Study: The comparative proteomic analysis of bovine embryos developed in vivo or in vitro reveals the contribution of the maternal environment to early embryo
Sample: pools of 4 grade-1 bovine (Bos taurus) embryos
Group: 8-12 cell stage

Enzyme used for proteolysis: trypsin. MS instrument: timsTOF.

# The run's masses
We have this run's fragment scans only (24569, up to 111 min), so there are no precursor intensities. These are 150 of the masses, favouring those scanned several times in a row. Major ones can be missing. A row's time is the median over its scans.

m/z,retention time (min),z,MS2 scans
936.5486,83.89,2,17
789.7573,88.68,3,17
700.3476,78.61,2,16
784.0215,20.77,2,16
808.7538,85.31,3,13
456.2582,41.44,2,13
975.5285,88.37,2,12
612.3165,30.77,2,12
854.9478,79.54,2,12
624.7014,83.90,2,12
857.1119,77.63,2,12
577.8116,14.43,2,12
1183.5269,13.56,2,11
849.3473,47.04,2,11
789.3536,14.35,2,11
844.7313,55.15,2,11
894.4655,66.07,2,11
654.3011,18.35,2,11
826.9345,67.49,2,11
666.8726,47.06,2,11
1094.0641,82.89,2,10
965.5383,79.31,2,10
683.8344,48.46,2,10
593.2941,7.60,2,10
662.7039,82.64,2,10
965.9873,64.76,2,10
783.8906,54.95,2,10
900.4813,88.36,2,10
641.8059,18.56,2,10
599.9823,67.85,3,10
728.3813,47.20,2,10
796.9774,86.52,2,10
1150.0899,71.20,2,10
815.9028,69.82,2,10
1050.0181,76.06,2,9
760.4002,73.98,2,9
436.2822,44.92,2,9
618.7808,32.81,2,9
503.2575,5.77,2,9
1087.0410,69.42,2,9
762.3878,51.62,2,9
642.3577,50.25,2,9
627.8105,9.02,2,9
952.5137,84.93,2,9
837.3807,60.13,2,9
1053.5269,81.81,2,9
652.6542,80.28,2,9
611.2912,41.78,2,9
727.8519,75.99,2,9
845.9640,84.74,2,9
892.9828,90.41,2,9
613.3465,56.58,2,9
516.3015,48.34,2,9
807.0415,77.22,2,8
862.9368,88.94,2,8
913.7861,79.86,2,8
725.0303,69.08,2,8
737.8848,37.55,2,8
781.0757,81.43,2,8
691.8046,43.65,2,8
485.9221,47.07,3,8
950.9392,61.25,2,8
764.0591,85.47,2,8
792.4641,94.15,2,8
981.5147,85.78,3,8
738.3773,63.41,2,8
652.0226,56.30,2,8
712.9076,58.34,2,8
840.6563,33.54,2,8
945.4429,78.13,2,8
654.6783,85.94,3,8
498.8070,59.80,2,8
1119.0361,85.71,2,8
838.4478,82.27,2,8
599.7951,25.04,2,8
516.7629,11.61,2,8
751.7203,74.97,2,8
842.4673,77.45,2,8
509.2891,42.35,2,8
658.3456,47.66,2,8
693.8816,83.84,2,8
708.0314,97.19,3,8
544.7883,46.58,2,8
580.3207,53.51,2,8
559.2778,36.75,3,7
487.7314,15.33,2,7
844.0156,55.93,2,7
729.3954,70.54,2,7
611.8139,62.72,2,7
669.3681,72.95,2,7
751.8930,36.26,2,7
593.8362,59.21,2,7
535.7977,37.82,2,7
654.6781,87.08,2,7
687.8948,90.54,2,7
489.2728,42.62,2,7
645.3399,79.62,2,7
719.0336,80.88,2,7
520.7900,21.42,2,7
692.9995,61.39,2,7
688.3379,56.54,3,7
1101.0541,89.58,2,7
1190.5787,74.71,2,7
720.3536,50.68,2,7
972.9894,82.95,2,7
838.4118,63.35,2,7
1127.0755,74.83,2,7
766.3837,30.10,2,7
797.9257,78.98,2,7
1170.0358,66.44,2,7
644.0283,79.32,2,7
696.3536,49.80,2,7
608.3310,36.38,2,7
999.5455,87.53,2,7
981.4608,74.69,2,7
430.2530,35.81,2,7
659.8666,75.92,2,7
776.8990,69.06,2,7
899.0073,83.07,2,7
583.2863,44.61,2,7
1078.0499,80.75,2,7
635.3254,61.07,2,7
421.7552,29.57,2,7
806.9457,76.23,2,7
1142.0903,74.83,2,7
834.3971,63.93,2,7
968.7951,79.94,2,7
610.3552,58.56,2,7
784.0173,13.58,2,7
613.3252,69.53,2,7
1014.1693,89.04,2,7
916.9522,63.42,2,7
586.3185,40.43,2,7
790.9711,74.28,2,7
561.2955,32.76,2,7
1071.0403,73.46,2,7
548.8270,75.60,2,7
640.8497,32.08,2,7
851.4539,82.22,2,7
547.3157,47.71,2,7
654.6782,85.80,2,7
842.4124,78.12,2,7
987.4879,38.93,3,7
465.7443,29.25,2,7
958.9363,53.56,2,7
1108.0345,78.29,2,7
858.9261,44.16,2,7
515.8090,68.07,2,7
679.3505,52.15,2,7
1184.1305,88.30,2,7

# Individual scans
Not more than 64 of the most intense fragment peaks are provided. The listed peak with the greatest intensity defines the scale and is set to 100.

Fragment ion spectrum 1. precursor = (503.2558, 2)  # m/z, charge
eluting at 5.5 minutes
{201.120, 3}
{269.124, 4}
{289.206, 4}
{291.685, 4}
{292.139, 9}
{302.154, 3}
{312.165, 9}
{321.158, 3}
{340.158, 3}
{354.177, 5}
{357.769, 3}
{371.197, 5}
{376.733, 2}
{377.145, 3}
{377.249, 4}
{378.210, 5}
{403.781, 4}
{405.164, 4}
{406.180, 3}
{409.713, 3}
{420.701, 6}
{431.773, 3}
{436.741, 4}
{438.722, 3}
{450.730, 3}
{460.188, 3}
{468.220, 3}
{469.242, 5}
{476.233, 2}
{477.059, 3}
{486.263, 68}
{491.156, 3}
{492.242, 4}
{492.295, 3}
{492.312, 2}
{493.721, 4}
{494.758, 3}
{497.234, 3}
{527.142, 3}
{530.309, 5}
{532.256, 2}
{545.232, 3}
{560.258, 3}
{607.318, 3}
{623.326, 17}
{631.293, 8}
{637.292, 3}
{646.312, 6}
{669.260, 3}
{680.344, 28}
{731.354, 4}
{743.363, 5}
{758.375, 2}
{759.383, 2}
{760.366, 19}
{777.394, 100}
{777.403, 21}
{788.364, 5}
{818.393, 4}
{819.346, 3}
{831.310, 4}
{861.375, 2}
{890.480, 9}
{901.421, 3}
Marked peaks: 486.263 [y5+] | 680.344 [y7+] | 777.403 [y8+] | 760.366 [y8-NH3+] | 623.326 [y6+] | 890.480 [y9+] | 312.165 [y6++] | 292.139 [int(PGH)] | 788.364 [b8+] | 469.242 [y5-NH3+] | 731.354 [b7+] | 269.124 [int(PNG)] | 201.120 [a2+] | 406.180 [int(GHPN)] | 560.258 [int(PGHPNG)] | 340.158 [int(PNGA)]
Putative peptide: DLPGHPNGAK
Certainty: very high
Alternative assignments: none

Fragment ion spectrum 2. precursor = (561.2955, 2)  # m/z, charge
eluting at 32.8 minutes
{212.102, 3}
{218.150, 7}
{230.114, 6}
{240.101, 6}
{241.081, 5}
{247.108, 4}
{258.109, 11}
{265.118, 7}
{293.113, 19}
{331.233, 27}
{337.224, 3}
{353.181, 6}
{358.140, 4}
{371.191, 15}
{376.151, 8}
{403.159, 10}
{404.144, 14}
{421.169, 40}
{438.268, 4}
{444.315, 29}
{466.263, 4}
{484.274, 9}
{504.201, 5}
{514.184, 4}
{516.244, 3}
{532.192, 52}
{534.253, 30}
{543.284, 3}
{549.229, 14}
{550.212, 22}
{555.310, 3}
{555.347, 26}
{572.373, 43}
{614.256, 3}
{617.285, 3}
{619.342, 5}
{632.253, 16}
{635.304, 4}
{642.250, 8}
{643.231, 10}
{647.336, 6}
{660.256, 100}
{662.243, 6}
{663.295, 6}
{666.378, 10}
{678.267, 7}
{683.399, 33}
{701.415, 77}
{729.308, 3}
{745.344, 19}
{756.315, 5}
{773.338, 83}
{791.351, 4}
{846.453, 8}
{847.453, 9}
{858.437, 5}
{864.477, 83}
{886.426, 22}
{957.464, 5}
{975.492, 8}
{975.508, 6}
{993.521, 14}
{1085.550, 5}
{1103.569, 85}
Marked peaks: 660.256 [b5-H2O+] | 773.338 [b6-H2O+] | 864.477 [y7+] | 701.415 [y6+] | 572.373 [y5+] | 421.169 [b3+] | 683.399 [y6-H2O+] | 534.253 [int(YEQL)] | 444.315 [y4+] | 331.233 [y3+] | 555.347 [y5-NH3+] | 886.426 [b7-H2O+] | 550.212 [b4+] | 293.113 [int(EY)] | 371.191 [int(EQL)] | 993.521 [y8+] | 404.144 [b3-NH3+] | 258.109 [b2+] | 403.159 [b3-H2O+] | 847.453 [y7-NH3+] | 484.274 [int(EQLI)] | 265.118 [int(EY-CO)] | 678.267 [b5+] | 218.150 [y2+] | 230.114 [a2+] | 975.508 [y8-H2O+] | 353.181 [int(EQL-H2O)] | 241.081 [b2-NH3+] | 957.464 [b8-H2O+] | 791.351 [b6+]
Putative peptide: QEYEQLIAK
Certainty: very high
Alternative assignments: none

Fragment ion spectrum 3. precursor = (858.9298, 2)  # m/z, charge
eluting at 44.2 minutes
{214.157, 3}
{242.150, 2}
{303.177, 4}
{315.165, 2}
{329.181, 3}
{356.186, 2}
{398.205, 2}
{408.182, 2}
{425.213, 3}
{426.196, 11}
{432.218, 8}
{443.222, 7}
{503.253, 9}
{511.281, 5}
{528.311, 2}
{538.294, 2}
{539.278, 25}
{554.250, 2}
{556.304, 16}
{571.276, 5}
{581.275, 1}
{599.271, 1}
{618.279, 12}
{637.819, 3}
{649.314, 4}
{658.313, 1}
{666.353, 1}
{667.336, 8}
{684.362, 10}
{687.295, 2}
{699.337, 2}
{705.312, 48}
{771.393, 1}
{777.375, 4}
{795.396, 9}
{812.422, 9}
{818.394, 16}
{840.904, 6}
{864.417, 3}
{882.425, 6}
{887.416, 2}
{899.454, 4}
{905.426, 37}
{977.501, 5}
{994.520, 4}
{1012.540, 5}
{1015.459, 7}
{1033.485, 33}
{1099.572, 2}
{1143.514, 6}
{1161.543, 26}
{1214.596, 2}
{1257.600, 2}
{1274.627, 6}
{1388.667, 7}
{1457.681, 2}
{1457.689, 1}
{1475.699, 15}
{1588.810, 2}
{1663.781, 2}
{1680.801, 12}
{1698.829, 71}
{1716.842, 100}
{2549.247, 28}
Marked peaks: 1716.842 [p+] | 705.312 [y6+] | 905.426 [y8+] | 1033.485 [y9+] | 1161.543 [y10+] | 539.278 [b5-NH3+] | 818.394 [y7+] | 556.304 [b5+] | 1475.699 [y13+] | 618.279 [y5+] | 426.196 [b4-NH3+] | 684.362 [b6+] | 812.422 [b7+] | 503.253 [y4+] | 795.396 [b7-NH3+] | 432.218 [y3+] | 667.336 [b6-NH3+] | 443.222 [b4+] | 1388.667 [y12+] | 1274.627 [y11+] | 882.425 [b8-NH3+] | 1012.540 [b9+] | 899.454 [b8+] | 994.520 [b9-H2O+] | 303.177 [y2+] | 425.213 [b4-H2O+] | 214.157 [a2+] | 329.181 [b3+] | 637.819 [y11++] | 528.311 [a5+] | 687.295 [y6-H2O+] | 242.150 [b2+] | 315.165 [int(ISN)] | 1099.572 [b10+] | 887.416 [y8-H2O+] | 538.294 [b5-H2O+] | 1214.596 [b11+] | 1257.600 [y11-NH3+] | 1457.689 [y13-H2O+] | 581.275 [y10++] | 666.353 [b6-H2O+]
Putative peptide: QISNLQQSISDAEQR
Certainty: very high
Alternative assignments: none

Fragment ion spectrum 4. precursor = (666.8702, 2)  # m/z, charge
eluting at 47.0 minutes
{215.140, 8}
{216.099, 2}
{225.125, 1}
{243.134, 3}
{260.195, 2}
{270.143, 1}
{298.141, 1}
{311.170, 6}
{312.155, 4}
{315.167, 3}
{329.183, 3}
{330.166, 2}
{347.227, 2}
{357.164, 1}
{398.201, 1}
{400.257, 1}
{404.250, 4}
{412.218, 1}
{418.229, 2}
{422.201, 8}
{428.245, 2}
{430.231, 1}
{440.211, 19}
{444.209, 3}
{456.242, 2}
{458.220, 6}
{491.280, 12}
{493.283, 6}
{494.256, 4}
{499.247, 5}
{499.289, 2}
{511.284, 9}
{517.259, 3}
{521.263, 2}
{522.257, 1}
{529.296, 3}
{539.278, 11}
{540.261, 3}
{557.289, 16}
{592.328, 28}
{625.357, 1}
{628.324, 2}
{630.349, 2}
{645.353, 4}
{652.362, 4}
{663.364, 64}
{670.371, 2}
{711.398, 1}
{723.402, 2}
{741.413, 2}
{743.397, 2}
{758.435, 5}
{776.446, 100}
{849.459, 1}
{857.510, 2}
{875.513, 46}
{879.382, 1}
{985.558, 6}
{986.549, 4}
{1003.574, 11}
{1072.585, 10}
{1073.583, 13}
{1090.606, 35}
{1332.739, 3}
Marked peaks: 776.446 [y8+] | 663.364 [y7+] | 875.513 [y9+] | 1090.606 [y11+] | 592.328 [y6+] | 440.211 [b4-H2O+] | 557.289 [b5+] | 1073.583 [y11-NH3+] | 491.280 [y5+] | 539.278 [b5-H2O+] | 1003.574 [y10+] | 1072.585 [y11-H2O+] | 215.140 [a2+] | 311.170 [int(ISQ-H2O)] | 458.220 [b4+] | 985.558 [y10-H2O+] | 493.283 [y10-H2O++] | 758.435 [y8-H2O+] | 404.250 [y4+] | 645.353 [y7-H2O+] | 652.362 [b6-H2O+] | 986.549 [y10-NH3+] | 312.155 [b3-H2O+] | 243.134 [b2+] | 540.261 [b5-NH3+] | 529.296 [a5+] | 315.167 [int(SQV)] | 329.183 [int(ISQ)] | 428.245 [int(ISQV)] | 330.166 [b3+] | 216.099 [int(SQ)] | 260.195 [y2+] | 723.402 [b7-H2O+] | 857.510 [y9-H2O+] | 670.371 [b6+] | 347.227 [y3+] | 741.413 [b7+] | 430.231 [a4+] | 225.125 [b2-H2O+]
Putative peptide: EISQVLATSGSLK
Certainty: very high
Alternative assignments: none

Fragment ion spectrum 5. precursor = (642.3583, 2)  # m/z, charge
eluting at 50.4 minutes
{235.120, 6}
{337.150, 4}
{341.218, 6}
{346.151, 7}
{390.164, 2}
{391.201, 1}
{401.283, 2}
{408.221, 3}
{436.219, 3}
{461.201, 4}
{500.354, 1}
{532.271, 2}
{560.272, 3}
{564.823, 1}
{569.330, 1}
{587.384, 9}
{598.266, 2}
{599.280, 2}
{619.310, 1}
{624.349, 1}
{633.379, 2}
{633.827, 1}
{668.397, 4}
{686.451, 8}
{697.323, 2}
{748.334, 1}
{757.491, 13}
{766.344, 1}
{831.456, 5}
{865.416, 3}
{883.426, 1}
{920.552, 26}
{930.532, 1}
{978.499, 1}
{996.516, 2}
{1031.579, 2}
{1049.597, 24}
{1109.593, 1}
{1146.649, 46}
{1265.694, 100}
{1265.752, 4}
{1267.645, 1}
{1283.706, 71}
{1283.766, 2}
Marked peaks: 1283.706 [p+] | 1146.649 [y10+] | 920.552 [y8+] | 1049.597 [y9+] | 757.491 [y7+] | 587.384 [y5+] | 686.451 [y6+] | 346.151 [b3-H2O+] | 235.120 [b2+] | 461.201 [int(PEYA)] | 865.416 [b8-H2O+] | 560.272 [int(PEYAV)] | 390.164 [int(PEY)] | 1031.579 [y9-H2O+] | 598.266 [b5+] | 996.516 [b9+] | 697.323 [b6+] | 401.283 [y3+] | 564.823 [y10-H2O++] | 978.499 [b9-H2O+] | 766.344 [b7-H2O+] | 1109.593 [b10+] | 500.354 [y4+] | 883.426 [b8+]
Putative peptide: HPEYAVSVLLR
Certainty: very high
Alternative assignments: none
Probable second peptide in the scan: EPQVYVLDPPK/2 at m/z 642.84, with 341.218 [y3+] | 569.330 [y5+] | 668.397 [y6+] | 831.456 [y7+] | 930.532 [y8+]

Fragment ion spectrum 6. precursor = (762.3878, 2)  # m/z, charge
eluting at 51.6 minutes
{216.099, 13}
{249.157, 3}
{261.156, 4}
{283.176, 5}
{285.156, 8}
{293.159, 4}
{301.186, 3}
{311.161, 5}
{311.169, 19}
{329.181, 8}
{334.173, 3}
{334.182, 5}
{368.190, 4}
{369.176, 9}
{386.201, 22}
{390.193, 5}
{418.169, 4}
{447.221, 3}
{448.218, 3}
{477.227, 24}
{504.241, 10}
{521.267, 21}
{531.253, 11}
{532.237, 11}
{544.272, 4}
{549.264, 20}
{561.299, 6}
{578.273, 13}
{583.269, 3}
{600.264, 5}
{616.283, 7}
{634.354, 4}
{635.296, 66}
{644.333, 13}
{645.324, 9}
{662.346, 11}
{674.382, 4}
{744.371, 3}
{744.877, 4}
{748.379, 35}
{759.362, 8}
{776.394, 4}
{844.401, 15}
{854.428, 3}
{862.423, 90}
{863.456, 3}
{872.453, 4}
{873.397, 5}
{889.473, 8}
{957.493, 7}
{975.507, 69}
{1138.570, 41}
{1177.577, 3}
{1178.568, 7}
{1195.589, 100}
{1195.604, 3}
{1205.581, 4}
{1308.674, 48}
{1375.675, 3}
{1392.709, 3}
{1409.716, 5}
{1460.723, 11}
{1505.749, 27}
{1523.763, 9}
Marked peaks: 1195.589 [y11+] | 862.423 [y8+] | 975.507 [y9+] | 635.296 [y6+] | 1308.674 [y12+] | 1138.570 [y10+] | 748.379 [y7+] | 477.227 [y4+] | 386.201 [b4+] | 521.267 [a5+] | 549.264 [b5+] | 311.169 [b3-H2O+] | 216.099 [b2+] | 578.273 [y5+] | 644.333 [b6-H2O+] | 531.253 [b5-H2O+] | 662.346 [b6+] | 532.237 [b5-NH3+] | 369.176 [b4-NH3+] | 1523.763 [p+] | 645.324 [b6-NH3+] | 285.156 [int(NLG)] | 329.181 [b3+] | 889.473 [b8+] | 759.362 [b7-NH3+] | 1178.568 [y11-NH3+] | 957.493 [y9-H2O+] | 390.193 [y3+] | 1409.716 [y13+] | 634.354 [a6+] | 872.453 [b8-NH3+] | 368.190 [b4-H2O+] | 776.394 [b7+] | 261.156 [y2+] | 1177.577 [y11-H2O+] | 334.173 [int(LGY)] | 301.186 [a3+] | 448.218 [int(GYIN)]
Putative peptide: NTLGYINLGTSENK
Certainty: very high
Alternative assignments: none

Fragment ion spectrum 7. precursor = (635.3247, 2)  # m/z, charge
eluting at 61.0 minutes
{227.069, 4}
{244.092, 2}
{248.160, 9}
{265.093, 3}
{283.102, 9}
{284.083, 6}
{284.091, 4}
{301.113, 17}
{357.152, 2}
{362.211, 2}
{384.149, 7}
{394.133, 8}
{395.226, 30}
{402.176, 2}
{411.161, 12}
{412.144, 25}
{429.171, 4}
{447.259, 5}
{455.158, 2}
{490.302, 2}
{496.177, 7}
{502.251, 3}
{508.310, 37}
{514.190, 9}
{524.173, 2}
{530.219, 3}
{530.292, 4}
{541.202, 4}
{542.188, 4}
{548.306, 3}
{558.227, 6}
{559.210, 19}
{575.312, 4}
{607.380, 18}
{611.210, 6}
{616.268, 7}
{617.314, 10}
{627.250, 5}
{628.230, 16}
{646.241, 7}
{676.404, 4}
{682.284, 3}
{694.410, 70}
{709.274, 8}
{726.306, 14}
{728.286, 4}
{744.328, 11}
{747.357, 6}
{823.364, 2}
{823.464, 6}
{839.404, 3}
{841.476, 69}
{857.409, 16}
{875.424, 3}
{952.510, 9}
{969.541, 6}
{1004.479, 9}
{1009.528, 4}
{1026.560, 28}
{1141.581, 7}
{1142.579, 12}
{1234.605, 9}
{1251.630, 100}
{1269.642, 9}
Marked peaks: 694.410 [y6+] | 841.476 [y7+] | 508.310 [y4+] | 395.226 [y3+] | 1026.560 [y9+] | 412.144 [b4-NH3+] | 559.210 [b5-NH3+] | 607.380 [y5+] | 301.113 [b3+] | 857.409 [b8-H2O+] | 411.161 [b4-H2O+] | 744.328 [b7-H2O+] | 248.160 [y2+] | 1269.642 [p+] | 952.510 [y8-NH3+] | 1004.479 [b9-H2O+] | 283.102 [b3-H2O+] | 1141.581 [y10+] | 646.241 [b6-NH3+] | 969.541 [y8+] | 558.227 [b5-H2O+] | 823.464 [y7-H2O+] | 447.259 [int(FSVL)] | 429.171 [b4+] | 227.069 [b2-NH3+] | 676.404 [y6-H2O+] | 1009.528 [y9-NH3+] | 875.424 [b8+] | 244.092 [b2+] | 490.302 [y4-H2O+]
Putative peptide: QDGQFSVLFTK
Certainty: very high
Alternative assignments: none

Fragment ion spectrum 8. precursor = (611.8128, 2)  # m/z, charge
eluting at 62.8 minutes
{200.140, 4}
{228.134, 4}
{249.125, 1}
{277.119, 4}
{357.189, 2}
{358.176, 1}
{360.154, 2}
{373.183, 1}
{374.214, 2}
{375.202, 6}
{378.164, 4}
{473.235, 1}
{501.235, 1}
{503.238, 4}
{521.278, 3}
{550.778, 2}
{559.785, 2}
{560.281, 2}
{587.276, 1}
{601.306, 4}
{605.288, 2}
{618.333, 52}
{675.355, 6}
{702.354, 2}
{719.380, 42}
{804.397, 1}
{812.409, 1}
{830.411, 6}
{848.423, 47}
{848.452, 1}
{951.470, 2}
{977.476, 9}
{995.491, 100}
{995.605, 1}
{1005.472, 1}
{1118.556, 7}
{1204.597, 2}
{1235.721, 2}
Marked peaks: 995.491 [y8+] | 618.333 [y5+] | 848.423 [y7+] | 719.380 [y6+] | 977.476 [b8+] | 375.202 [b3+] | 830.411 [y7-H2O+] | 601.306 [y5-NH3+] | 200.140 [a2+] | 228.134 [b2+] | 277.119 [int(FE)] | 378.164 [int(FET)] | 521.278 [y4+] | 357.189 [b3-H2O+] | 702.354 [b6+] | 360.154 [int(FET-H2O)] | 605.288 [b5+] | 374.214 [y3+] | 358.176 [b3-NH3+] | 373.183 [int(PFQ)] | 587.276 [b5-H2O+]
Putative peptide: NIFETPFQAR
Certainty: very high
Alternative assignments: none

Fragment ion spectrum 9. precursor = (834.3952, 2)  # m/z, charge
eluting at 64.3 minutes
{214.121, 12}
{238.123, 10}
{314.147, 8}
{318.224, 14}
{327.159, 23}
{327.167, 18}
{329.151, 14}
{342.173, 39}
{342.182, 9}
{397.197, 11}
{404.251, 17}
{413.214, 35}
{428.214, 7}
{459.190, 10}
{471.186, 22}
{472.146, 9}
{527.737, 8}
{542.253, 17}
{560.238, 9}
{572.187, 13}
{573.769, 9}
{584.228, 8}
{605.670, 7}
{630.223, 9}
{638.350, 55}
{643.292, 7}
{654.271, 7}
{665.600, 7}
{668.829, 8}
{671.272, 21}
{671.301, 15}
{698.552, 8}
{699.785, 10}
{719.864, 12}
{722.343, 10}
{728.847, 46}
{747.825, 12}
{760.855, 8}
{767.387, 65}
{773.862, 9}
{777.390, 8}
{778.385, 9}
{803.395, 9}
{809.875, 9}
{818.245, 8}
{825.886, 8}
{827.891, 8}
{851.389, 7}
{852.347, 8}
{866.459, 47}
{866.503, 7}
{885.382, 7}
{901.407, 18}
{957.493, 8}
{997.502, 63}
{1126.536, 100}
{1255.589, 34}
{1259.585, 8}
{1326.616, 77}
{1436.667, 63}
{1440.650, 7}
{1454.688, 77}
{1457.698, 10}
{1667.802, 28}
Marked peaks: 1126.536 [y10+] | 1454.688 [y13+] | 1326.616 [y12+] | 767.387 [y7+] | 997.502 [y9+] | 1436.667 [y13-H2O+] | 638.350 [y6+] | 866.459 [y8+] | 342.173 [b3+] | 413.214 [b4+] | 1255.589 [y11+] | 1667.802 [p+] | 901.407 [b8+] | 404.251 [y4+] | 542.253 [b5+] | 671.301 [b6+] | 214.121 [b2+] | 825.886 [p-NH3++] | 777.390 [y14++] | 428.214 [int(VQAE)] | 654.271 [b6-NH3+]
Putative peptide: NVQAEEMVEFSSGLK
Certainty: very high
Alternative assignments: none

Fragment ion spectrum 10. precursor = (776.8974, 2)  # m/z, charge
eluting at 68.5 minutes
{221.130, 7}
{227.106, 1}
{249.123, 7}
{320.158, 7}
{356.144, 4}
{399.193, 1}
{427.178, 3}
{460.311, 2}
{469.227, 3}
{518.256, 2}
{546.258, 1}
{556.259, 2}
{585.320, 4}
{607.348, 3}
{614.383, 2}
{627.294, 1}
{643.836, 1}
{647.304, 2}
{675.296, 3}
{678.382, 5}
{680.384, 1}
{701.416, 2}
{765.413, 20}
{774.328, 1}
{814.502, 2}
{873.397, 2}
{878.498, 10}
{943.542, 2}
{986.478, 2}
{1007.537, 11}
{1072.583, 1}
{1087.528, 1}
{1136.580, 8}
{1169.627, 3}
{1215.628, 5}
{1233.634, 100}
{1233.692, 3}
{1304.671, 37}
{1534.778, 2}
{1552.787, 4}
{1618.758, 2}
Marked peaks: 1233.634 [y11+] | 1304.671 [y12+] | 765.413 [y7+] | 1007.537 [y9+] | 878.498 [y8+] | 1136.580 [y10+] | 249.123 [b2+] | 221.130 [a2+] | 320.158 [b3+] | 1215.628 [y11-H2O+] | 678.382 [y6+] | 356.144 [int(PEE)] | 1552.787 [p+] | 469.227 [int(PEEI)] | 427.178 [int(APEE)] | 607.348 [y5+] | 675.296 [b6+] | 460.311 [y4+] | 556.259 [int(PEEIS)] | 814.502 [y8-CH4SO+] | 701.416 [y7-CH4SO+] | 518.256 [a5+] | 647.304 [a6+] | 943.542 [y9-CH4SO+] | 614.383 [y6-CH4SO+] | 627.294 [int(PEEISA)] | 643.836 [y12-H2O++] | 1072.583 [y10-CH4SO+] | 546.258 [b5+]
Putative peptide: TFAPEEISAM[Oxidation]VLTK
Certainty: very high
Alternative assignments: none

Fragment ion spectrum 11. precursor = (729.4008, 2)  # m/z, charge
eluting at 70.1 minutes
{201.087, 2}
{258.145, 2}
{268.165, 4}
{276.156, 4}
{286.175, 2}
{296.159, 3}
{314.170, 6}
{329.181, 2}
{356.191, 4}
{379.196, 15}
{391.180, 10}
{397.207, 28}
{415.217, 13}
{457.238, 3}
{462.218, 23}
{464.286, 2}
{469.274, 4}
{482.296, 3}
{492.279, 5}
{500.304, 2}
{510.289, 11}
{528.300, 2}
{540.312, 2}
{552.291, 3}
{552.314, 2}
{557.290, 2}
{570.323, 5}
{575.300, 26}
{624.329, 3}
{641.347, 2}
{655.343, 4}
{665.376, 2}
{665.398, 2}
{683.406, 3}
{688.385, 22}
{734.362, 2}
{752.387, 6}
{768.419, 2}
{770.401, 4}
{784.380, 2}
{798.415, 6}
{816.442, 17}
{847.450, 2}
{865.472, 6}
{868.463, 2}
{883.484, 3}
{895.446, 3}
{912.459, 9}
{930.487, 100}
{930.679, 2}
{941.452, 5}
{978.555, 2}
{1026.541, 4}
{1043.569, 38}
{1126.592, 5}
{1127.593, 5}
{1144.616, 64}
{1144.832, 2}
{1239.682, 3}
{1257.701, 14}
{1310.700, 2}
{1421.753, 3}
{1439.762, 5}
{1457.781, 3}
Marked peaks: 930.487 [y8+] | 1144.616 [y10+] | 1043.569 [y9+] | 397.207 [b4-H2O+] | 575.300 [y5+] | 462.218 [y4+] | 688.385 [y6+] | 816.442 [y7+] | 1257.701 [y11+] | 415.217 [b4+] | 510.289 [b5-H2O+] | 391.180 [y3+] | 752.387 [b7-H2O+] | 314.170 [b3+] | 865.472 [b8-H2O+] | 1127.593 [y10-NH3+] | 356.191 [int(INQ)] | 469.274 [int(INQL)] | 1026.541 [y9-NH3+] | 276.156 [y2+] | 770.401 [b7+] | 883.484 [b8+] | 457.238 [y8-NH3++] | 296.159 [b3-H2O+] | 1239.682 [y11-H2O+] | 624.329 [b6-H2O+] | 1457.781 [p+] | 528.300 [b5+] | 201.087 [b2+] | 258.145 [y2-H2O+] | 500.304 [a5+] | 329.181 [int(TIN)] | 286.175 [a3+] | 978.555 [b9-H2O+] | 557.290 [y5-H2O+]
Putative peptide: EAITINQLLADEK
Certainty: high
Alternative assignments: none

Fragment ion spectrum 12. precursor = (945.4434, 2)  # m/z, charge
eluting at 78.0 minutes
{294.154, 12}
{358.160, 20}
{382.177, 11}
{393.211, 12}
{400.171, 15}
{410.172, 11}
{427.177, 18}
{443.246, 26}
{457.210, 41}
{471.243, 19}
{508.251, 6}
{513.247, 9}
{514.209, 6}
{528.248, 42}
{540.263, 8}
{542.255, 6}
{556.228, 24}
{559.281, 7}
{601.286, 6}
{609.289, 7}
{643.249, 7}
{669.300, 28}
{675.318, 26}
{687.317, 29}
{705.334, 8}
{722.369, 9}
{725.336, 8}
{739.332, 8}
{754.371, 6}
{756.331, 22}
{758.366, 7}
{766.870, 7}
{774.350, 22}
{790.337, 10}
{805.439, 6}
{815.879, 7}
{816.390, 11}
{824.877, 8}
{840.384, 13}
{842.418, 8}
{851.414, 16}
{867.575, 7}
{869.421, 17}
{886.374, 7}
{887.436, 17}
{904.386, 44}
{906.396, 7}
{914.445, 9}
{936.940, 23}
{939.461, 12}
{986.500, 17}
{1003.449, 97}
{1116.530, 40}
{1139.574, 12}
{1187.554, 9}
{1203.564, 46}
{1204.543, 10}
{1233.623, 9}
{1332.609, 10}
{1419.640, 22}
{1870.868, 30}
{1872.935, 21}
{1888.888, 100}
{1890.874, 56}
Marked peaks: 1003.449 [y8+] | 1203.564 [y10+] | 904.386 [y7+] | 528.248 [y4+] | 457.210 [y3+] | 1116.530 [y9+] | 687.317 [b6+] | 669.300 [b6-H2O+] | 443.246 [a4+] | 675.318 [y5+] | 936.940 [p-NH3++] | 756.331 [b7-H2O+] | 774.350 [b7+] | 1419.640 [y12+] | 358.160 [b3+] | 471.243 [b4+] | 869.421 [b8-H2O+] | 986.500 [b9+] | 887.436 [b8+] | 840.384 [y7-CH4SO+] | 939.461 [y8-CH4SO+] | 1139.574 [y10-CH4SO+] | 393.211 [y3-CH4SO+] | 382.177 [int(FAY)] | 1332.609 [y11+] | 790.337 [y6+] | 540.263 [b5-H2O+] | 766.870 [y13++] | 886.374 [y7-H2O+]
Putative peptide: LEDLSESIVNDFAYM[Oxidation]K
Certainty: very high
Alternative assignments: none

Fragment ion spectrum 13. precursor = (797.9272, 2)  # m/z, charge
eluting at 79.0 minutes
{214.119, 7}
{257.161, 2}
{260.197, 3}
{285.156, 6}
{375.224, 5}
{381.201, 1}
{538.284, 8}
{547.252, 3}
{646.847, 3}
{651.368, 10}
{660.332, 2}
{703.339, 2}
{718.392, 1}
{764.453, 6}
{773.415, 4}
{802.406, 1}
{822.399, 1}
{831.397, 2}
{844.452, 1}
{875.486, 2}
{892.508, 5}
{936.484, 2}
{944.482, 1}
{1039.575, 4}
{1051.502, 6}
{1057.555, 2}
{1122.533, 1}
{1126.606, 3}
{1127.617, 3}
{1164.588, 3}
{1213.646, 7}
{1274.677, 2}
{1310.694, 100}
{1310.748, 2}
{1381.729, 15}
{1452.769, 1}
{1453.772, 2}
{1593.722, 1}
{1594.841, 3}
Marked peaks: 1310.694 [y11+] | 1381.729 [y12+] | 651.368 [y5+] | 538.284 [y4+] | 1213.646 [y10+] | 214.119 [b3+] | 764.453 [y6+] | 285.156 [b4+] | 892.508 [y7+] | 375.224 [y3+] | 1039.575 [y8+] | 1594.841 [p+] | 547.252 [int(PSSFQ)] | 1127.617 [y9+ 13C] | 646.847 [y11-H2O++] | 260.197 [y2+] | 1126.606 [y9+] | 257.161 [a4+] | 660.332 [int(PSSFQL)] | 1057.555 [b11+] | 875.486 [y7-NH3+] | 831.397 [b9+] | 1453.772 [y13+ 13C] | 703.339 [b8+] | 1452.769 [y13+] | 944.482 [b10+]
Putative peptide: AAAAPSSFQLLYDLK
Certainty: very high
Alternative assignments: none

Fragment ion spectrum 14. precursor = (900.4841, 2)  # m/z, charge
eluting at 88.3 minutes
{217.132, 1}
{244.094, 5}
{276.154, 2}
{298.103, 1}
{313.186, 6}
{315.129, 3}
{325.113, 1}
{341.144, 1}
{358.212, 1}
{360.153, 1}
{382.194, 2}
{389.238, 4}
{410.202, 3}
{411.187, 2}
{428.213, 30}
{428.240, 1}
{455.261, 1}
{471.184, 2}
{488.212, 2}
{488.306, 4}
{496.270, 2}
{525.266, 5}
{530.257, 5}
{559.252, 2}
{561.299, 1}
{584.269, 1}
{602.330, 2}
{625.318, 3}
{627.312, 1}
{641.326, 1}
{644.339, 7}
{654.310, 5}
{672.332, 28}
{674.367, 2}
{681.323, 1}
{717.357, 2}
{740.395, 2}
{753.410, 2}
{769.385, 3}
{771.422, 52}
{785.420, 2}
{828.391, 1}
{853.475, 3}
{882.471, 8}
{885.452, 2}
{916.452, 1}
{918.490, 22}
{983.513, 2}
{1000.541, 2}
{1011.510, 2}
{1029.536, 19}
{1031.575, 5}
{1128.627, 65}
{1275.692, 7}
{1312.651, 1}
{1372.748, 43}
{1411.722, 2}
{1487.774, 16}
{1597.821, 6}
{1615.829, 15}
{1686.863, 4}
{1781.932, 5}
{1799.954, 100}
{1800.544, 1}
Marked peaks: 1799.954 [p+] | 1128.627 [y10+] | 771.422 [y7+] | 1372.748 [y12+] | 428.213 [b4+] | 672.332 [b6+] | 918.490 [y8+] | 1029.536 [b9+] | 1487.774 [y13+] | 1615.829 [y14+] | 882.471 [b8+] | 1275.692 [y11+] | 644.339 [a6+] | 1597.821 [y14-H2O+] | 313.186 [b3+] | 244.094 [int(QD)] | 1031.575 [y9+] | 525.266 [b5+] | 1686.863 [y15+] | 488.306 [y4+] | 389.238 [y3+] | 769.385 [b7+] | 315.129 [int(AQD)] | 410.202 [b4-H2O+] | 625.318 [int(PGEVLE)] | 674.367 [y6+] | 602.330 [int(PFPLF)] | 488.212 [int(QDPF)] | 276.154 [y2+] | 753.410 [y7-H2O+] | 1411.722 [b13+] | 411.187 [b4-NH3+] | 455.261 [int(PFPL)] | 641.326 [int(PLFPGE)] | 360.153 [int(DPF)] | 1312.651 [b12+] | 341.144 [int(QDP)] | 358.212 [int(FPL)]
Putative peptide: LAQDPFPLFPGEVLEK
Certainty: very high
Alternative assignments: none

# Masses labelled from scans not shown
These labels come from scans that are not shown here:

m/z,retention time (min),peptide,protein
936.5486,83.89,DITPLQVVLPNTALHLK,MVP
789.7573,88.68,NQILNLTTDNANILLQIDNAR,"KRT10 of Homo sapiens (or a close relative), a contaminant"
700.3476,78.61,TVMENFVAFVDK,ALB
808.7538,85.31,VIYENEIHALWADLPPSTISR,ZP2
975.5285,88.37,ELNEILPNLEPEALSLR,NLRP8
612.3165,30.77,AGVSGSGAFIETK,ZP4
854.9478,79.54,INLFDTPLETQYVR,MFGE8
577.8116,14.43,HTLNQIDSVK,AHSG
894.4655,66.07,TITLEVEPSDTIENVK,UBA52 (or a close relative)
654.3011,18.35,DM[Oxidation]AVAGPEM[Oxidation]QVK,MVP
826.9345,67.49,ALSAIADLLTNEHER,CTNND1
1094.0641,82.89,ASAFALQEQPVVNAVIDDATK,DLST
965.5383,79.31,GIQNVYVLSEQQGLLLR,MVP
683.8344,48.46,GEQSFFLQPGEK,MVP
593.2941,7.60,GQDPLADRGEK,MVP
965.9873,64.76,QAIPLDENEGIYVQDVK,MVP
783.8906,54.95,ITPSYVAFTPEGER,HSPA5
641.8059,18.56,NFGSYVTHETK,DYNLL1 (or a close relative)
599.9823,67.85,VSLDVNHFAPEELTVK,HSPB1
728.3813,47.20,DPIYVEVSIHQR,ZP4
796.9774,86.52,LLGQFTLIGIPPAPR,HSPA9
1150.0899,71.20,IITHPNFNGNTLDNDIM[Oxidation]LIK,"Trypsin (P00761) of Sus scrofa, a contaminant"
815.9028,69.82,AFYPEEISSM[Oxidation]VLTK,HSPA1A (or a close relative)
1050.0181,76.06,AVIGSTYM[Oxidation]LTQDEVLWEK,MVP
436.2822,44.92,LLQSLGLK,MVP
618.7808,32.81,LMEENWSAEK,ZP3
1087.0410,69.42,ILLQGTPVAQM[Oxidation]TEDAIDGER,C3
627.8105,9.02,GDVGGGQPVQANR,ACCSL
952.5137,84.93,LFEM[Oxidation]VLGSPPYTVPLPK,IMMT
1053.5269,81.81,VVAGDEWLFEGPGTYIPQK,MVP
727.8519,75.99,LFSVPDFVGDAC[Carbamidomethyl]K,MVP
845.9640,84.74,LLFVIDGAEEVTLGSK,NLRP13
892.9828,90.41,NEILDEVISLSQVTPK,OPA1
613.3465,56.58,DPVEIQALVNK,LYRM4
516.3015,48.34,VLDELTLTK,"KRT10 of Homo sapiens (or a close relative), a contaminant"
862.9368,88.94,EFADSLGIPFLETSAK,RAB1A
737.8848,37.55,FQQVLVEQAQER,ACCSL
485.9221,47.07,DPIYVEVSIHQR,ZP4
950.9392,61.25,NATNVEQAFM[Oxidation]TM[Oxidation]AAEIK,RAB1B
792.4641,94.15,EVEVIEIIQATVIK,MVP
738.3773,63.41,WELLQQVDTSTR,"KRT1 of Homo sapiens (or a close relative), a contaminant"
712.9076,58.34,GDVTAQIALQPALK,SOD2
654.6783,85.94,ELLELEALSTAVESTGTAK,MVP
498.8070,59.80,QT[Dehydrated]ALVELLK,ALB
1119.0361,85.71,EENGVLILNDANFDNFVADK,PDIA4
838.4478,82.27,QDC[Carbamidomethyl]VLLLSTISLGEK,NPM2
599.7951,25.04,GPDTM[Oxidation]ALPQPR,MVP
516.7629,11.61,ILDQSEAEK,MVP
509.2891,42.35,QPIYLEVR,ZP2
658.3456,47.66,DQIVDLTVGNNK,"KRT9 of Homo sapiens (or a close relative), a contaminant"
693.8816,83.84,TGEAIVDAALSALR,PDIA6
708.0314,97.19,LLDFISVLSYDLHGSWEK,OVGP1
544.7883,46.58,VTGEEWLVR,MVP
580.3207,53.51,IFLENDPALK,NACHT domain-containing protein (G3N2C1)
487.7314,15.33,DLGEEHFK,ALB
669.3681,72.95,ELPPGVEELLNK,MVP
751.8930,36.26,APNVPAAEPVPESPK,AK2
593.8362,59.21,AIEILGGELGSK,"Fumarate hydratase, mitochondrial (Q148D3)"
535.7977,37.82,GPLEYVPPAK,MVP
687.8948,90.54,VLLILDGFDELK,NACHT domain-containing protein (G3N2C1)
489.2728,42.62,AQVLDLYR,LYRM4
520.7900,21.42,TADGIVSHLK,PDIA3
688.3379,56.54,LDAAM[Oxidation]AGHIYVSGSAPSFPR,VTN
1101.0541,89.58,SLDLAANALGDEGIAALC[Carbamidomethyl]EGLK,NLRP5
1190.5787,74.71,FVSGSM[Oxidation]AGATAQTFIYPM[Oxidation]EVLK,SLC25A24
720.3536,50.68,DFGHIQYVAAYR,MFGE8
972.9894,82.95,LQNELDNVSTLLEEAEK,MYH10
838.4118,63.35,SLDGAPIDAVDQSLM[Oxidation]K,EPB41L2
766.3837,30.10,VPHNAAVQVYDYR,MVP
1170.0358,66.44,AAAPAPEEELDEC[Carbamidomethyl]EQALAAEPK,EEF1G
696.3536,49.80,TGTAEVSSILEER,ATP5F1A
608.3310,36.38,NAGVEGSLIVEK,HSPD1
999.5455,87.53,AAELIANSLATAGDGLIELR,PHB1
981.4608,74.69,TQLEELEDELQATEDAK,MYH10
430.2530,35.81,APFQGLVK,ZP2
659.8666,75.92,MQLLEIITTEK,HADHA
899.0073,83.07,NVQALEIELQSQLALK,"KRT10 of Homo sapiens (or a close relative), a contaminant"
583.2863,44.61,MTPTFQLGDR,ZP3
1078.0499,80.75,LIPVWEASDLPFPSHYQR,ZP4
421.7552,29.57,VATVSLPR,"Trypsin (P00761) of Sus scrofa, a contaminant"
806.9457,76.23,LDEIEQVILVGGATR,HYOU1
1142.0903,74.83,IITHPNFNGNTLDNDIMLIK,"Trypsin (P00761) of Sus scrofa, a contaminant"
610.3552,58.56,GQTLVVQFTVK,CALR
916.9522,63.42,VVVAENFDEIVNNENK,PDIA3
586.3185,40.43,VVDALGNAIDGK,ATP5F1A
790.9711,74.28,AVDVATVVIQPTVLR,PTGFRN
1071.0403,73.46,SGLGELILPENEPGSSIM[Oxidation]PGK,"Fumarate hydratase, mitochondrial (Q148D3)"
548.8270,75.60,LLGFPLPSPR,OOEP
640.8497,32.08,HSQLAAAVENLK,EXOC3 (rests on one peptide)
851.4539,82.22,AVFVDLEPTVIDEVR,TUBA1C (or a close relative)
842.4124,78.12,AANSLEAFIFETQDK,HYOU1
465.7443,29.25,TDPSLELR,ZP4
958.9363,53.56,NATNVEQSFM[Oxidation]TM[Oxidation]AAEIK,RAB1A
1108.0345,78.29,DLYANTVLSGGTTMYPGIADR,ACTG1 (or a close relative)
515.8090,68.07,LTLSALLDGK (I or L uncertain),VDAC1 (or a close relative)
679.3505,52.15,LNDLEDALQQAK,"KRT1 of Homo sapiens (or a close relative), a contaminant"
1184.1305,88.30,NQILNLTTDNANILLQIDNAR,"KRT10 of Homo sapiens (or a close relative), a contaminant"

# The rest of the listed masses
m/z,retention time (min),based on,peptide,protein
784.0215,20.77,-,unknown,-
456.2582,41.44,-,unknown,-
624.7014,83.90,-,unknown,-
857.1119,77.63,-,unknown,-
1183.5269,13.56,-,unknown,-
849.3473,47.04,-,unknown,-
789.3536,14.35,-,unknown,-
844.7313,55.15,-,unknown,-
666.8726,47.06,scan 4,EISQVLATSGSLK,NLRP5
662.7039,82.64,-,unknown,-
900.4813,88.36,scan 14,LAQDPFPLFPGEVLEK,MVP
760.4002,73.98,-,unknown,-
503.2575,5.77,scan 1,DLPGHPNGAK,TLE6
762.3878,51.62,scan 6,NTLGYINLGTSENK,ACCSL
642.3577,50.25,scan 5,HPEYAVSVLLR,ALB
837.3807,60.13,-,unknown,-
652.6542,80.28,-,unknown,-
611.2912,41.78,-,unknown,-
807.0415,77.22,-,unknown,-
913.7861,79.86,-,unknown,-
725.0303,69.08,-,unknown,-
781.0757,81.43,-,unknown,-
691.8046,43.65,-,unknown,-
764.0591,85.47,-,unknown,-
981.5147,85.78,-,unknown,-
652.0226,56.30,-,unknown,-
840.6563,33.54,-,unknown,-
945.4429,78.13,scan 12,LEDLSESIVNDFAYM[Oxidation]K,TMED10
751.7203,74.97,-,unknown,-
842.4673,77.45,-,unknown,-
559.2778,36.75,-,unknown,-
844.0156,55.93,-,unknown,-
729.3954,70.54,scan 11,EAITINQLLADEK,PADI6
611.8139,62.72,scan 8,NIFETPFQAR,MFGE8
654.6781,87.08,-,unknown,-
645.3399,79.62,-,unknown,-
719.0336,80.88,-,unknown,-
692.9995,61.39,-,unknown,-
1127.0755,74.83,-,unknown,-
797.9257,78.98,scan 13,AAAAPSSFQLLYDLK,MTHFD1
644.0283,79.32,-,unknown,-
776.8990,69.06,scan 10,TFAPEEISAM[Oxidation]VLTK,HSPA5
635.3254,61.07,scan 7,QDGQFSVLFTK,AHSG
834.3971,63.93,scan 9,NVQAEEMVEFSSGLK,ATP5F1A
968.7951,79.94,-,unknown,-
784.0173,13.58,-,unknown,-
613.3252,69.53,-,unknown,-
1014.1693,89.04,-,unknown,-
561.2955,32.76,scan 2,QEYEQLIAK,"KRT9 of Homo sapiens (or a close relative), a contaminant"
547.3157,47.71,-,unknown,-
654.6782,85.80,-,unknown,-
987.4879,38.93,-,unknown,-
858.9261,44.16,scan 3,QISNLQQSISDAEQR,"KRT1 of Homo sapiens (or a close relative), a contaminant"

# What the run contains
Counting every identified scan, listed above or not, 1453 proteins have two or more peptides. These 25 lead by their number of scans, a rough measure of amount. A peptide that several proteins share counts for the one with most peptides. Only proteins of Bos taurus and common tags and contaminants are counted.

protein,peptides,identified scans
"Major vault protein (MVP, Q3SYU9)",67,570
"Albumin (ALB, P02769)",41,537
"Keratin, type II cytoskeletal 1 (KRT1, P04264, Homo sapiens), a common contaminant",35,194
"Cytoplasmic dynein 1 heavy chain 1 (DYNC1H1, E1BDX8)",101,190
"Zona pellucida sperm-binding protein 4 (ZP4, Q9BH11)",16,151
"NACHT, LRR and PYD domains-containing protein 5 (NLRP5, Q647I9)",43,142
"Dynamin-like GTPase OPA1, mitochondrial (OPA1, A0A3Q1LJL3)",41,135
"Keratin, type I cytoskeletal 10 (KRT10, P13645, Homo sapiens), a common contaminant",29,132
"Endoplasmic reticulum chaperone BiP (HSPA5, Q0VCX2)",35,131
"Myosin-10 (MYH10, Q27991)",66,126
"Trypsin (P00761, Sus scrofa), a common contaminant",9,115
"NLR family pyrin domain containing 8 (NLRP8, E1BL33)",36,112
"Protease 1 (P15636, Achromobacter lyticus), a common contaminant",18,108
"Endoplasmin (HSP90B1, Q95M18)",33,103
"Hypoxia up-regulated protein 1 (HYOU1, A0A3Q1MJM1)",31,99
"Protein disulfide-isomerase A3 (PDIA3, P38657)",27,97
"Zona pellucida sperm-binding protein 2 (ZP2, Q9BH10)",24,97
"Keratin, type I cytoskeletal 9 (KRT9, P35527, Homo sapiens), a common contaminant",23,97
"enoyl-CoA hydratase (HADHA, A0A3Q1NDR1)",21,96
"Complement C3 (C3, Q2UVX4)",31,93
"Zona pellucida sperm-binding protein 3 (ZP3, P48830)",17,91
"Transitional endoplasmic reticulum ATPase (VCP, Q3ZBT1)",32,90
"Heat shock cognate 71 kDa protein (HSPA8, P19120)",23,89
"Protein disulfide-isomerase A4 (PDIA4, Q29RV1)",31,88
"Keratin, type II cytoskeletal 2 epidermal (KRT2, P35908, Homo sapiens), a common contaminant",25,88

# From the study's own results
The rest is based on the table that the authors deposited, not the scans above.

# Proteome of 8–12 cell bovine (Bos taurus) embryos [1-319 of 1595]

Pools of four top-grade cattle embryos at the 8–12 cell stage were analysed whole, zona pellucida included. The study compared embryos grown in donor cows with embryos produced in vitro, but these pools are not labelled with their origin. In cattle the major activation of the embryo's own genome begins around this stage, so the proteome is still largely inherited from the oocyte.

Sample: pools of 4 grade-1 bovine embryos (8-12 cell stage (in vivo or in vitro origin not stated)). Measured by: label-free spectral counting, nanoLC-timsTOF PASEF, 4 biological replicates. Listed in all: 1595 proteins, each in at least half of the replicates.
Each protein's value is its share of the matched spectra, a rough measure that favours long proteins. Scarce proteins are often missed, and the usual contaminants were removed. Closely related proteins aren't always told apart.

Gene	Protein	Share (%)
MVP	Major vault protein	4.2
ZP4	Zona pellucida sperm-binding protein 4	1.3
HSPA5	Endoplasmic reticulum chaperone BiP	1.2
DYNC1H1	Dynein cytoplasmic 1 heavy chain 1	1.1
OPA1	Dynamin-like 120 kDa protein, form S1	1
ZP2	Zona pellucida sperm-binding protein 2	0.86
C3	Complement C3	0.84
NLRP5	NACHT, LRR and PYD domains-containing protein 5	0.8
HSPD1	60 kDa chaperonin	0.79
HSP90B1	Endoplasmin	0.77
HYOU1	Hypoxia up-regulated 1	0.75
PDIA3	Protein disulfide-isomerase A3	0.73
ATP5F1B	ATP synthase F(1) complex catalytic subunit beta, mitochondrial	0.72
HSPA8	Heat shock cognate 71 kDa protein	0.7
NLRP8	NLR family pyrin domain containing 8	0.68
ACTB	Actin, cytoplasmic 1	0.64
MYH10	Myosin-10	0.61
HADHA	Enoyl-CoA hydratase	0.6
ATP5F1A	ATP synthase subunit alpha	0.59
PDIA4	Protein disulfide-isomerase A4	0.58
HSP90AA1	Heat shock protein HSP 90-alpha	0.57
VCP	Transitional endoplasmic reticulum ATPase	0.56
HSPA9	Stress-70 protein, mitochondrial	0.53
MFGE8	Lactadherin	0.53
HSPA1B	Heat shock 70 kDa protein 1B	0.51
P4HB	Protein disulfide-isomerase	0.5
PADI6	Protein-arginine deiminase	0.49
ESYT1	Extended synaptotagmin 1	0.47
ZP3	Zona pellucida sperm-binding protein 3	0.46
NLRP13	NLR family pyrin domain containing 13	0.46
IMMT	MICOS complex subunit MIC60	0.45
SLC25A24	Mitochondrial adenyl nucleotide antiporter SLC25A24	0.45
LIG1	DNA ligase	0.45
CLTC	Clathrin heavy chain 1	0.45
OVGP1	Oviduct-specific glycoprotein	0.44
MTHFD1	C-1-tetrahydrofolate synthase, cytoplasmic	0.43
CKAP5	Cytoskeleton associated protein 5	0.43
LOC100301263	NACHT domain-containing protein	0.41
ACCSL	Aminotran_1_2 domain-containing protein	0.4
CLU	Clusterin	0.39
EZR	Ezrin	0.38
DLST	Dihydrolipoyllysine-residue succinyltransferase component of 2-oxoglutarate dehydrogenase complex, mitochondrial	0.37
CAND1	Cullin-associated NEDD8-dissociated protein 1	0.35
OGDH	2-oxoglutarate dehydrogenase complex component E1	0.35
FH	Fumarate hydratase, mitochondrial	0.33
TLE6	TLE family member 6, subcortical maternal complex member	0.33
GSTM3	Glutathione S-transferase	0.32
DYNLL1	Dynein light chain 1, cytoplasmic	0.31
MYH9	Myosin heavy chain 9	0.31
IGF2BP3	Insulin like growth factor 2 mRNA binding protein 3	0.3
EEF1A1	Elongation factor 1-alpha 1	0.3
NLRP14	NLR family pyrin domain containing 14	0.29
UHRF1	E3 ubiquitin-protein ligase UHRF1	0.29
STIP1	Stress-induced-phosphoprotein 1	0.29
RAB1A	RAB1A, member RAS oncogene family	0.29
ACAA2	3-ketoacyl-CoA thiolase, mitochondrial	0.28
ACO2	Aconitate hydratase, mitochondrial	0.28
ATP1A1	Sodium/potassium-transporting ATPase subunit alpha-1	0.28
NSF	Vesicle-fusing ATPase	0.28
NLRP9	NACHT, LRR and PYD domains-containing protein 9	0.27
PDIA6	Protein disulfide isomerase family A member 6	0.27
EPB41L2	Erythrocyte membrane protein band 4.1 like 2	0.27
MDH2	Malate dehydrogenase, mitochondrial	0.27
HSPA2	Heat shock 70kDa protein 1A	0.26
AKR1B1	Aldo-keto reductase family 1 member B1	0.26
UHRF2	RING-type E3 ubiquitin transferase	0.26
EEF1D	Elongation factor 1-delta	0.26
GAPDH	Glyceraldehyde-3-phosphate dehydrogenase	0.25
STOML2	Stomatin (EPB72)-like 2	0.25
PTGFRN	Prostaglandin F2 receptor inhibitor	0.25
RPN1	Dolichyl-diphosphooligosaccharide--protein glycosyltransferase subunit 1	0.25
MYO5B	Myosin VB	0.25
YWHAE	14-3-3 protein epsilon	0.25
KPNB1	Karyopherin subunit beta 1	0.24
TUBA1C	Tubulin alpha-1C chain	0.23
CCT8	T-complex protein 1 subunit theta	0.23
HADHB	Trifunctional enzyme subunit beta, mitochondrial	0.23
TACC3	TACC3 protein	0.22
PHB1	Prohibitin 1	0.22
DLD	Dihydrolipoyl dehydrogenase, mitochondrial	0.22
BASP1	Brain acid soluble protein 1	0.22
GANAB	Glucosidase II alpha subunit	0.22
PLIN2	Perilipin-2	0.22
TUFM	Elongation factor Tu, mitochondrial	0.21
VDAC1	Non-selective voltage-gated ion channel VDAC1	0.21
TCP1	CCT-alpha	0.21
TUBB4B	Tubulin beta-4B chain	0.21
VAPB	Vesicle-associated membrane protein-associated protein B	0.2
SPTAN1	Spectrin alpha, non-erythrocytic 1	0.2
CCT2	T-complex protein 1 subunit beta	0.2
CALR	Calreticulin	0.2
HSPB1	Heat shock protein beta-1	0.2
MSN	Moesin	0.19
CCT3	T-complex protein 1 subunit gamma	0.19
HSPA4	Heat shock 70 kDa protein 4	0.19
IQGAP2	IQ motif containing GTPase activating protein 2	0.19
ACAT1	Acetyl-CoA acetyltransferase, mitochondrial	0.19
PRDX4	Peroxiredoxin-4	0.19
NADK2	NAD kinase 2, mitochondrial	0.19
NASP	Nuclear autoantigenic sperm protein	0.18
ETFA	Electron transfer flavoprotein subunit alpha	0.18
CTNNA1	Catenin alpha-1	0.18
KHDC3L	KH domain containing 3 like, subcortical maternal complex member	0.18
CANX	Calnexin	0.18
PKM	Pyruvate kinase	0.18
SLC25A6	ADP/ATP translocase 3	0.18
AFG3L2	Mitochondrial inner membrane m-AAA protease component AFG3L2	0.18
TLL2	Metalloendopeptidase	0.17
UGGT2	UDP-glucose glycoprotein glucosyltransferase 2	0.17
SERPINE2	Serine protease inhibitor clade E member 2	0.17
HSPH1	Heat shock protein 105 kDa	0.17
CKMT1	Creatine kinase U-type, mitochondrial	0.17
TUBB5	Tubulin beta-5 chain	0.17
HSD17B1	Estradiol 17-beta-dehydrogenase	0.17
DLAT	Dihydrolipoyllysine-residue acetyltransferase component of pyruvate dehydrogenase complex	0.17
ACTN4	Alpha-actinin-4	0.17
PRDX1	Peroxiredoxin-1	0.16
SHOC2	Leucine-rich repeat protein SHOC-2	0.16
HIBADH	3-hydroxyisobutyrate dehydrogenase, mitochondrial	0.16
COPA	Coatomer subunit alpha	0.16
HSP90AB1	Heat shock protein HSP 90-beta	0.16
TIMM44	Mitochondrial import inner membrane translocase subunit TIM44	0.16
PRDX3	Thioredoxin-dependent peroxide reductase, mitochondrial	0.16
UQCRC2	Cytochrome b-c1 complex subunit 2, mitochondrial	0.16
STUB1	STIP1 homology and U-box containing protein 1	0.15
SERPINA3-2/SERPINA3-1	Serpin A3-2	0.15
PHB2	Prohibitin-2	0.15
ALDH2	Aldehyde dehydrogenase, mitochondrial	0.15
AIFM1	Apoptosis inducing factor mitochondria associated 1	0.15
ANXA5	Annexin	0.15
RAB5B	RAB5B, member RAS oncogene family	0.15
RAB1B	Ras-related protein Rab-1B	0.15
SERPINA3-7	Serpin A3-7	0.15
PDHB	Pyruvate dehydrogenase E1 component subunit beta, mitochondrial	0.15
YWHAZ	14-3-3 protein zeta/delta	0.15
EEF1G	Elongation factor 1-gamma	0.15
OGDHL	Oxoglutarate dehydrogenase L	0.15
BCAP31	B-cell receptor-associated protein	0.15
ALDH7A1	Alpha-aminoadipic semialdehyde dehydrogenase	0.15
UQCRC1	Cytochrome b-c1 complex subunit 1, mitochondrial	0.15
DNAJC13	DnaJ heat shock protein family (Hsp40) member C13	0.14
RAB2A	RAB2A, member RAS oncogene family	0.14
NLRP2	Uncharacterized protein	0.14
G3N0Q3	CULLIN_2 domain-containing protein	0.14
KIF23	Kinesin family member 23	0.14
OOEP	Oocyte-expressed protein homolog	0.14
CCT6A	T-complex protein 1 subunit zeta	0.14
DCTN2	Dynactin subunit 2	0.14
CCT7	T-complex protein 1 subunit eta	0.14
UBB/UBC/RPS27A/…	Polyubiquitin-B	0.14
RAB11B	Ras-related protein Rab-11B	0.14
HSPA4L	Heat shock protein family A (Hsp70) member 4 like	0.13
IARS2	Isoleucyl-tRNA synthetase	0.13
LOC112445649	Histone H4	0.13
DDX6	RNA helicase	0.13
ASTL	Metalloendopeptidase	0.13
RMDN3	Regulator of microtubule dynamics protein 3	0.13
SPTBN1	Spectrin beta chain	0.13
ITGA6	Integrin subunit alpha 6	0.13
GCAT	2-amino-3-ketobutyrate coenzyme A ligase, mitochondrial	0.13
UCHL1	Ubiquitin carboxyl-terminal hydrolase isozyme L1	0.13
RAB7A	Ras-related protein Rab-7a	0.13
KTN1	Kinectin 1	0.13
AK2	Adenylate kinase 2, mitochondrial	0.13
SUGT1	Protein SGT1 homolog	0.13
MYO1B	MYO1B protein	0.13
PRDX2	Peroxiredoxin-2	0.13
CALU	Calumenin	0.13
C1QBP	Complement component 1 Q subcomponent-binding protein, mitochondrial	0.13
PEBP1	Phosphatidylethanolamine-binding protein 1	0.12
DCTN1	Dynactin subunit 1	0.12
IARS1	Isoleucyl-tRNA synthetase	0.12
ERP29	Endoplasmic reticulum resident protein 29	0.12
UGP2	UTP--glucose-1-phosphate uridylyltransferase	0.12
MLEC	MLEC protein	0.12
LONP1	Lon protease homolog, mitochondrial	0.12
APMAP	Adipocyte plasma membrane-associated protein	0.12
CDK5	Cyclin-dependent kinase 5	0.12
CUL3	Cullin 3	0.12
ANXA6	Annexin A6	0.12
PSMD11	26S proteasome non-ATPase regulatory subunit 11	0.12
NAP1L4	Nucleosome assembly protein 1-like 4	0.11
SLC3A2	SLC3A2 protein	0.11
PIWIL3	PIWIL3	0.11
IQGAP1	IQ motif containing GTPase activating protein 1	0.11
INPP1	Inositol polyphosphate 1-phosphatase	0.11
CCT5	Chaperonin containing TCP1 subunit 5	0.11
PALM3	Paralemmin 3	0.11
ABCB1	Uncharacterized protein	0.11
LOC515570	SpaA domain-containing protein	0.11
G3MXK7	Ferritin	0.11
EEA1	Early endosome antigen 1	0.11
NDUFS1	NADH-ubiquinone oxidoreductase 75 kDa subunit, mitochondrial	0.11
SUCLG2	Succinate--CoA ligase [GDP-forming] subunit beta, mitochondrial	0.11
CCT4	T-complex protein 1 subunit delta	0.11
EPRS1	Glutamyl-tRNA synthetase	0.11
NCL	Nucleolin	0.11
ACAA1	Acetyl-CoA acyltransferase 1	0.11
VDAC3	Non-selective voltage-gated ion channel VDAC3	0.11
ME1	Malic enzyme	0.11
TMED10	Transmembrane emp24 domain-containing protein 10	0.11
ACSL5	Acyl-CoA synthetase long-chain family member 5	0.11
PLAA	PLAA protein	0.11
FMNL2	Formin-like protein 2	0.11
ENO1	Alpha-enolase	0.11
AURKA	Aurora kinase A	0.11
EIF4G1	Eukaryotic translation initiation factor 4 gamma 1	0.11
P4HA1	Prolyl 4-hydroxylase subunit alpha-1	0.1
ECHS1	Enoyl-CoA hydratase, mitochondrial	0.1
MYL12B/MYL9	Myosin regulatory light chain 12B	0.1
CLGN	Calmegin	0.1
GOT2	Aspartate aminotransferase, mitochondrial	0.1
RAB6A	Uncharacterized protein	0.1
SLC25A15	Solute carrier family 25 (Mitochondrial carrier	0.1
TMEM43	Transmembrane protein 43	0.1
NPM2	Nucleophosmin/nucleoplasmin 2	0.1
ENSEMBL:ENSBTAP00000024462	(Bos taurus) 47 kDa protein	0.1
SEC22B	SEC22 homolog B, vesicle trafficking protein	0.1
TPD52L2	TPD52 like 2	0.1
RTCB	RNA-splicing ligase RtcB homolog	0.1
AKR1A1	Aldo-keto reductase family 1 member A1	0.099
PARK7	Parkinson disease protein 7 homolog	0.098
PSMC3	Proteasome 26S subunit, ATPase 3	0.098
VAMP3	Vesicle-associated membrane protein 3	0.098
RPN2	Dolichyl-diphosphooligosaccharide--protein glycosyltransferase subunit 2	0.098
COPG1	Coatomer subunit gamma-1	0.096
YBX2	Y-box binding protein 2	0.096
KPNA7	Importin subunit alpha-8	0.096
TRAP1	Heat shock protein 75 kDa, mitochondrial	0.096
COCH	Cochlin	0.096
LAMTOR5	Ragulator complex protein LAMTOR5	0.095
TMED2	GOLD domain-containing protein	0.095
POR	NADPH--cytochrome P450 reductase	0.095
PRXL2A	Peroxiredoxin-like 2A	0.095
CTNND1	Catenin delta 1	0.095
CAPZA1	F-actin-capping protein subunit alpha-1	0.095
PDK3	Protein-serine/threonine kinase	0.095
APEH	Acylamino-acid-releasing enzyme	0.093
LARS1	Leucyl-tRNA synthetase	0.092
CS	Citrate synthase, mitochondrial	0.092
ETFDH	Electron transfer flavoprotein-ubiquinone oxidoreductase, mitochondrial	0.092
CYB5A	Cytochrome b5	0.092
AGT	Angiotensinogen	0.091
ENSEMBL:ENSBTAP00000007350	(Bos taurus) similar to Complement C4-A precursor	0.091
SAMM50	Sorting and assembly machinery component 50 homolog	0.091
RALB	Small monomeric GTPase	0.091
EIF4A1	Eukaryotic initiation factor 4A-I	0.091
HSD17B10	3-hydroxyacyl-CoA dehydrogenase type-2	0.091
EEF1B	Elongation factor 1-beta	0.09
LAMP2	Lysosomal associated membrane protein 2	0.09
CISD1	CDGSH iron-sulfur domain-containing protein 1	0.09
Q1RMN8	Ig-like domain-containing protein	0.089
CALM	Calmodulin	0.088
NDC1	Nucleoporin NDC1	0.088
CCNI2	Cyclin I family member 2	0.088
HMOX2	Heme oxygenase (biliverdin-producing)	0.088
TOMM70	Translocase of outer mitochondrial membrane 70	0.087
VPS35	Vacuolar protein sorting-associated protein 35	0.087
AP2B1	AP-2 complex subunit beta	0.086
PSMC5	26S proteasome regulatory subunit 8	0.086
ORM1	Alpha-1-acid glycoprotein	0.086
RAB9A	RAB9A, member RAS oncogene family	0.086
CYB5R3	NADH-cytochrome b5 reductase 3	0.086
USP9X	Ubiquitinyl hydrolase 1	0.086
MYO6	Unconventional myosin-VI	0.085
ITGB1	Integrin beta-1	0.085
RAP1B	Ras-related protein Rap-1b	0.085
HSPE1	10 kDa heat shock protein, mitochondrial	0.085
PRDX5	Peroxiredoxin-5, mitochondrial	0.085
MICOS13	MICOS complex subunit MIC13	0.085
P02081	Hemoglobin fetal subunit beta	0.084
ACAD9	Acyl-CoA dehydrogenase family member 9	0.084
NIPSNAP2	Glioblastoma amplified sequence	0.084
DSTN	Destrin	0.084
PDHA1	Pyruvate dehydrogenase E1 component subunit alpha, somatic form, mitochondrial	0.083
EIF5B	Eukaryotic translation initiation factor 5B	0.083
VARS1	Valyl-tRNA synthetase	0.082
CRAT	Carnitine O-acetyltransferase	0.082
PACSIN2	Protein kinase C and casein kinase substrate in neurons 2	0.082
ITPR1	Inositol 1,4,5-trisphosphate receptor type 1	0.082
GSR	Glutathione reductase	0.082
ANXA11	Annexin A11	0.081
PRDX6	Peroxiredoxin-6	0.081
CHCHD3	MICOS complex subunit MIC19	0.081
SCARB2	Scavenger receptor class B member 2	0.081
SQOR	Pyr_redox_2 domain-containing protein	0.081
DYNC1I2	Cytoplasmic dynein 1 intermediate chain 2	0.081
PDIA5	Protein disulfide-isomerase A5	0.081
ETFB	Electron transfer flavoprotein subunit beta	0.081
COPS4	COP9 signalosome complex subunit 4	0.08
TMX2	Thioredoxin-related transmembrane protein 2	0.08
RACGAP1	Rac GTPase activating protein 1	0.08
DNAJA1	DnaJ homolog subfamily A member 1	0.079
MYO1C	Unconventional myosin-Ic	0.079
H2BC12	Histone H2B type 1	0.079
SACM1L	Phosphatidylinositol-3-phosphatase SAC1	0.078
PSMC2	26S proteasome regulatory subunit 7	0.078
IDH3A	Isocitrate dehydrogenase	0.078
RARS1	Arginine--tRNA ligase, cytoplasmic	0.078
MAP1B	Microtubule associated protein 1B	0.077
CAD	Aspartate carbamoyltransferase	0.077
SLC25A13	Solute carrier family 25 member 13	0.077
LDHA	L-lactate dehydrogenase A chain	0.077
SSBP1	Single-stranded DNA-binding protein, mitochondrial	0.077
SKP1	S-phase kinase-associated protein 1	0.077
DNAJA3	Uncharacterized protein	0.077
ATP5PO	ATP synthase peripheral stalk subunit OSCP, mitochondrial	0.077
PSMD2	26S proteasome non-ATPase regulatory subunit 2	0.076
DHODH	Dihydroorotate dehydrogenase (quinone), mitochondrial	0.076
LGALS1	Galectin-1	0.076
ATP5F1C	ATP synthase F(1) complex subunit gamma, mitochondrial	0.076
SOD2	Superoxide dismutase [Mn], mitochondrial	0.076
GRPEL1	GrpE protein homolog 1, mitochondrial	0.075
MYL6	Myosin light polypeptide 6	0.075
PGK1	Phosphoglycerate kinase 1	0.074
ESD	S-formylglutathione hydrolase	0.074
DYNC1LI1	Dynein light intermediate chain	0.074
DDX3X	RNA helicase	0.074
UBA1	Ubiquitin-like modifier-activating enzyme 1	0.073

Oviduct-specific glycoprotein (oviductin) ranks among the more abundant proteins; it is secreted by the oviduct lining, not made by the embryo, and is taken up by embryos exposed to oviduct fluid. Oocyte-derived subcortical maternal complex proteins (NLRP5, TLE6, PADI6), other oocyte NLRP proteins (NLRP8, NLRP13) and the zona proteins ZP2, ZP3 and ZP4 remain prominent.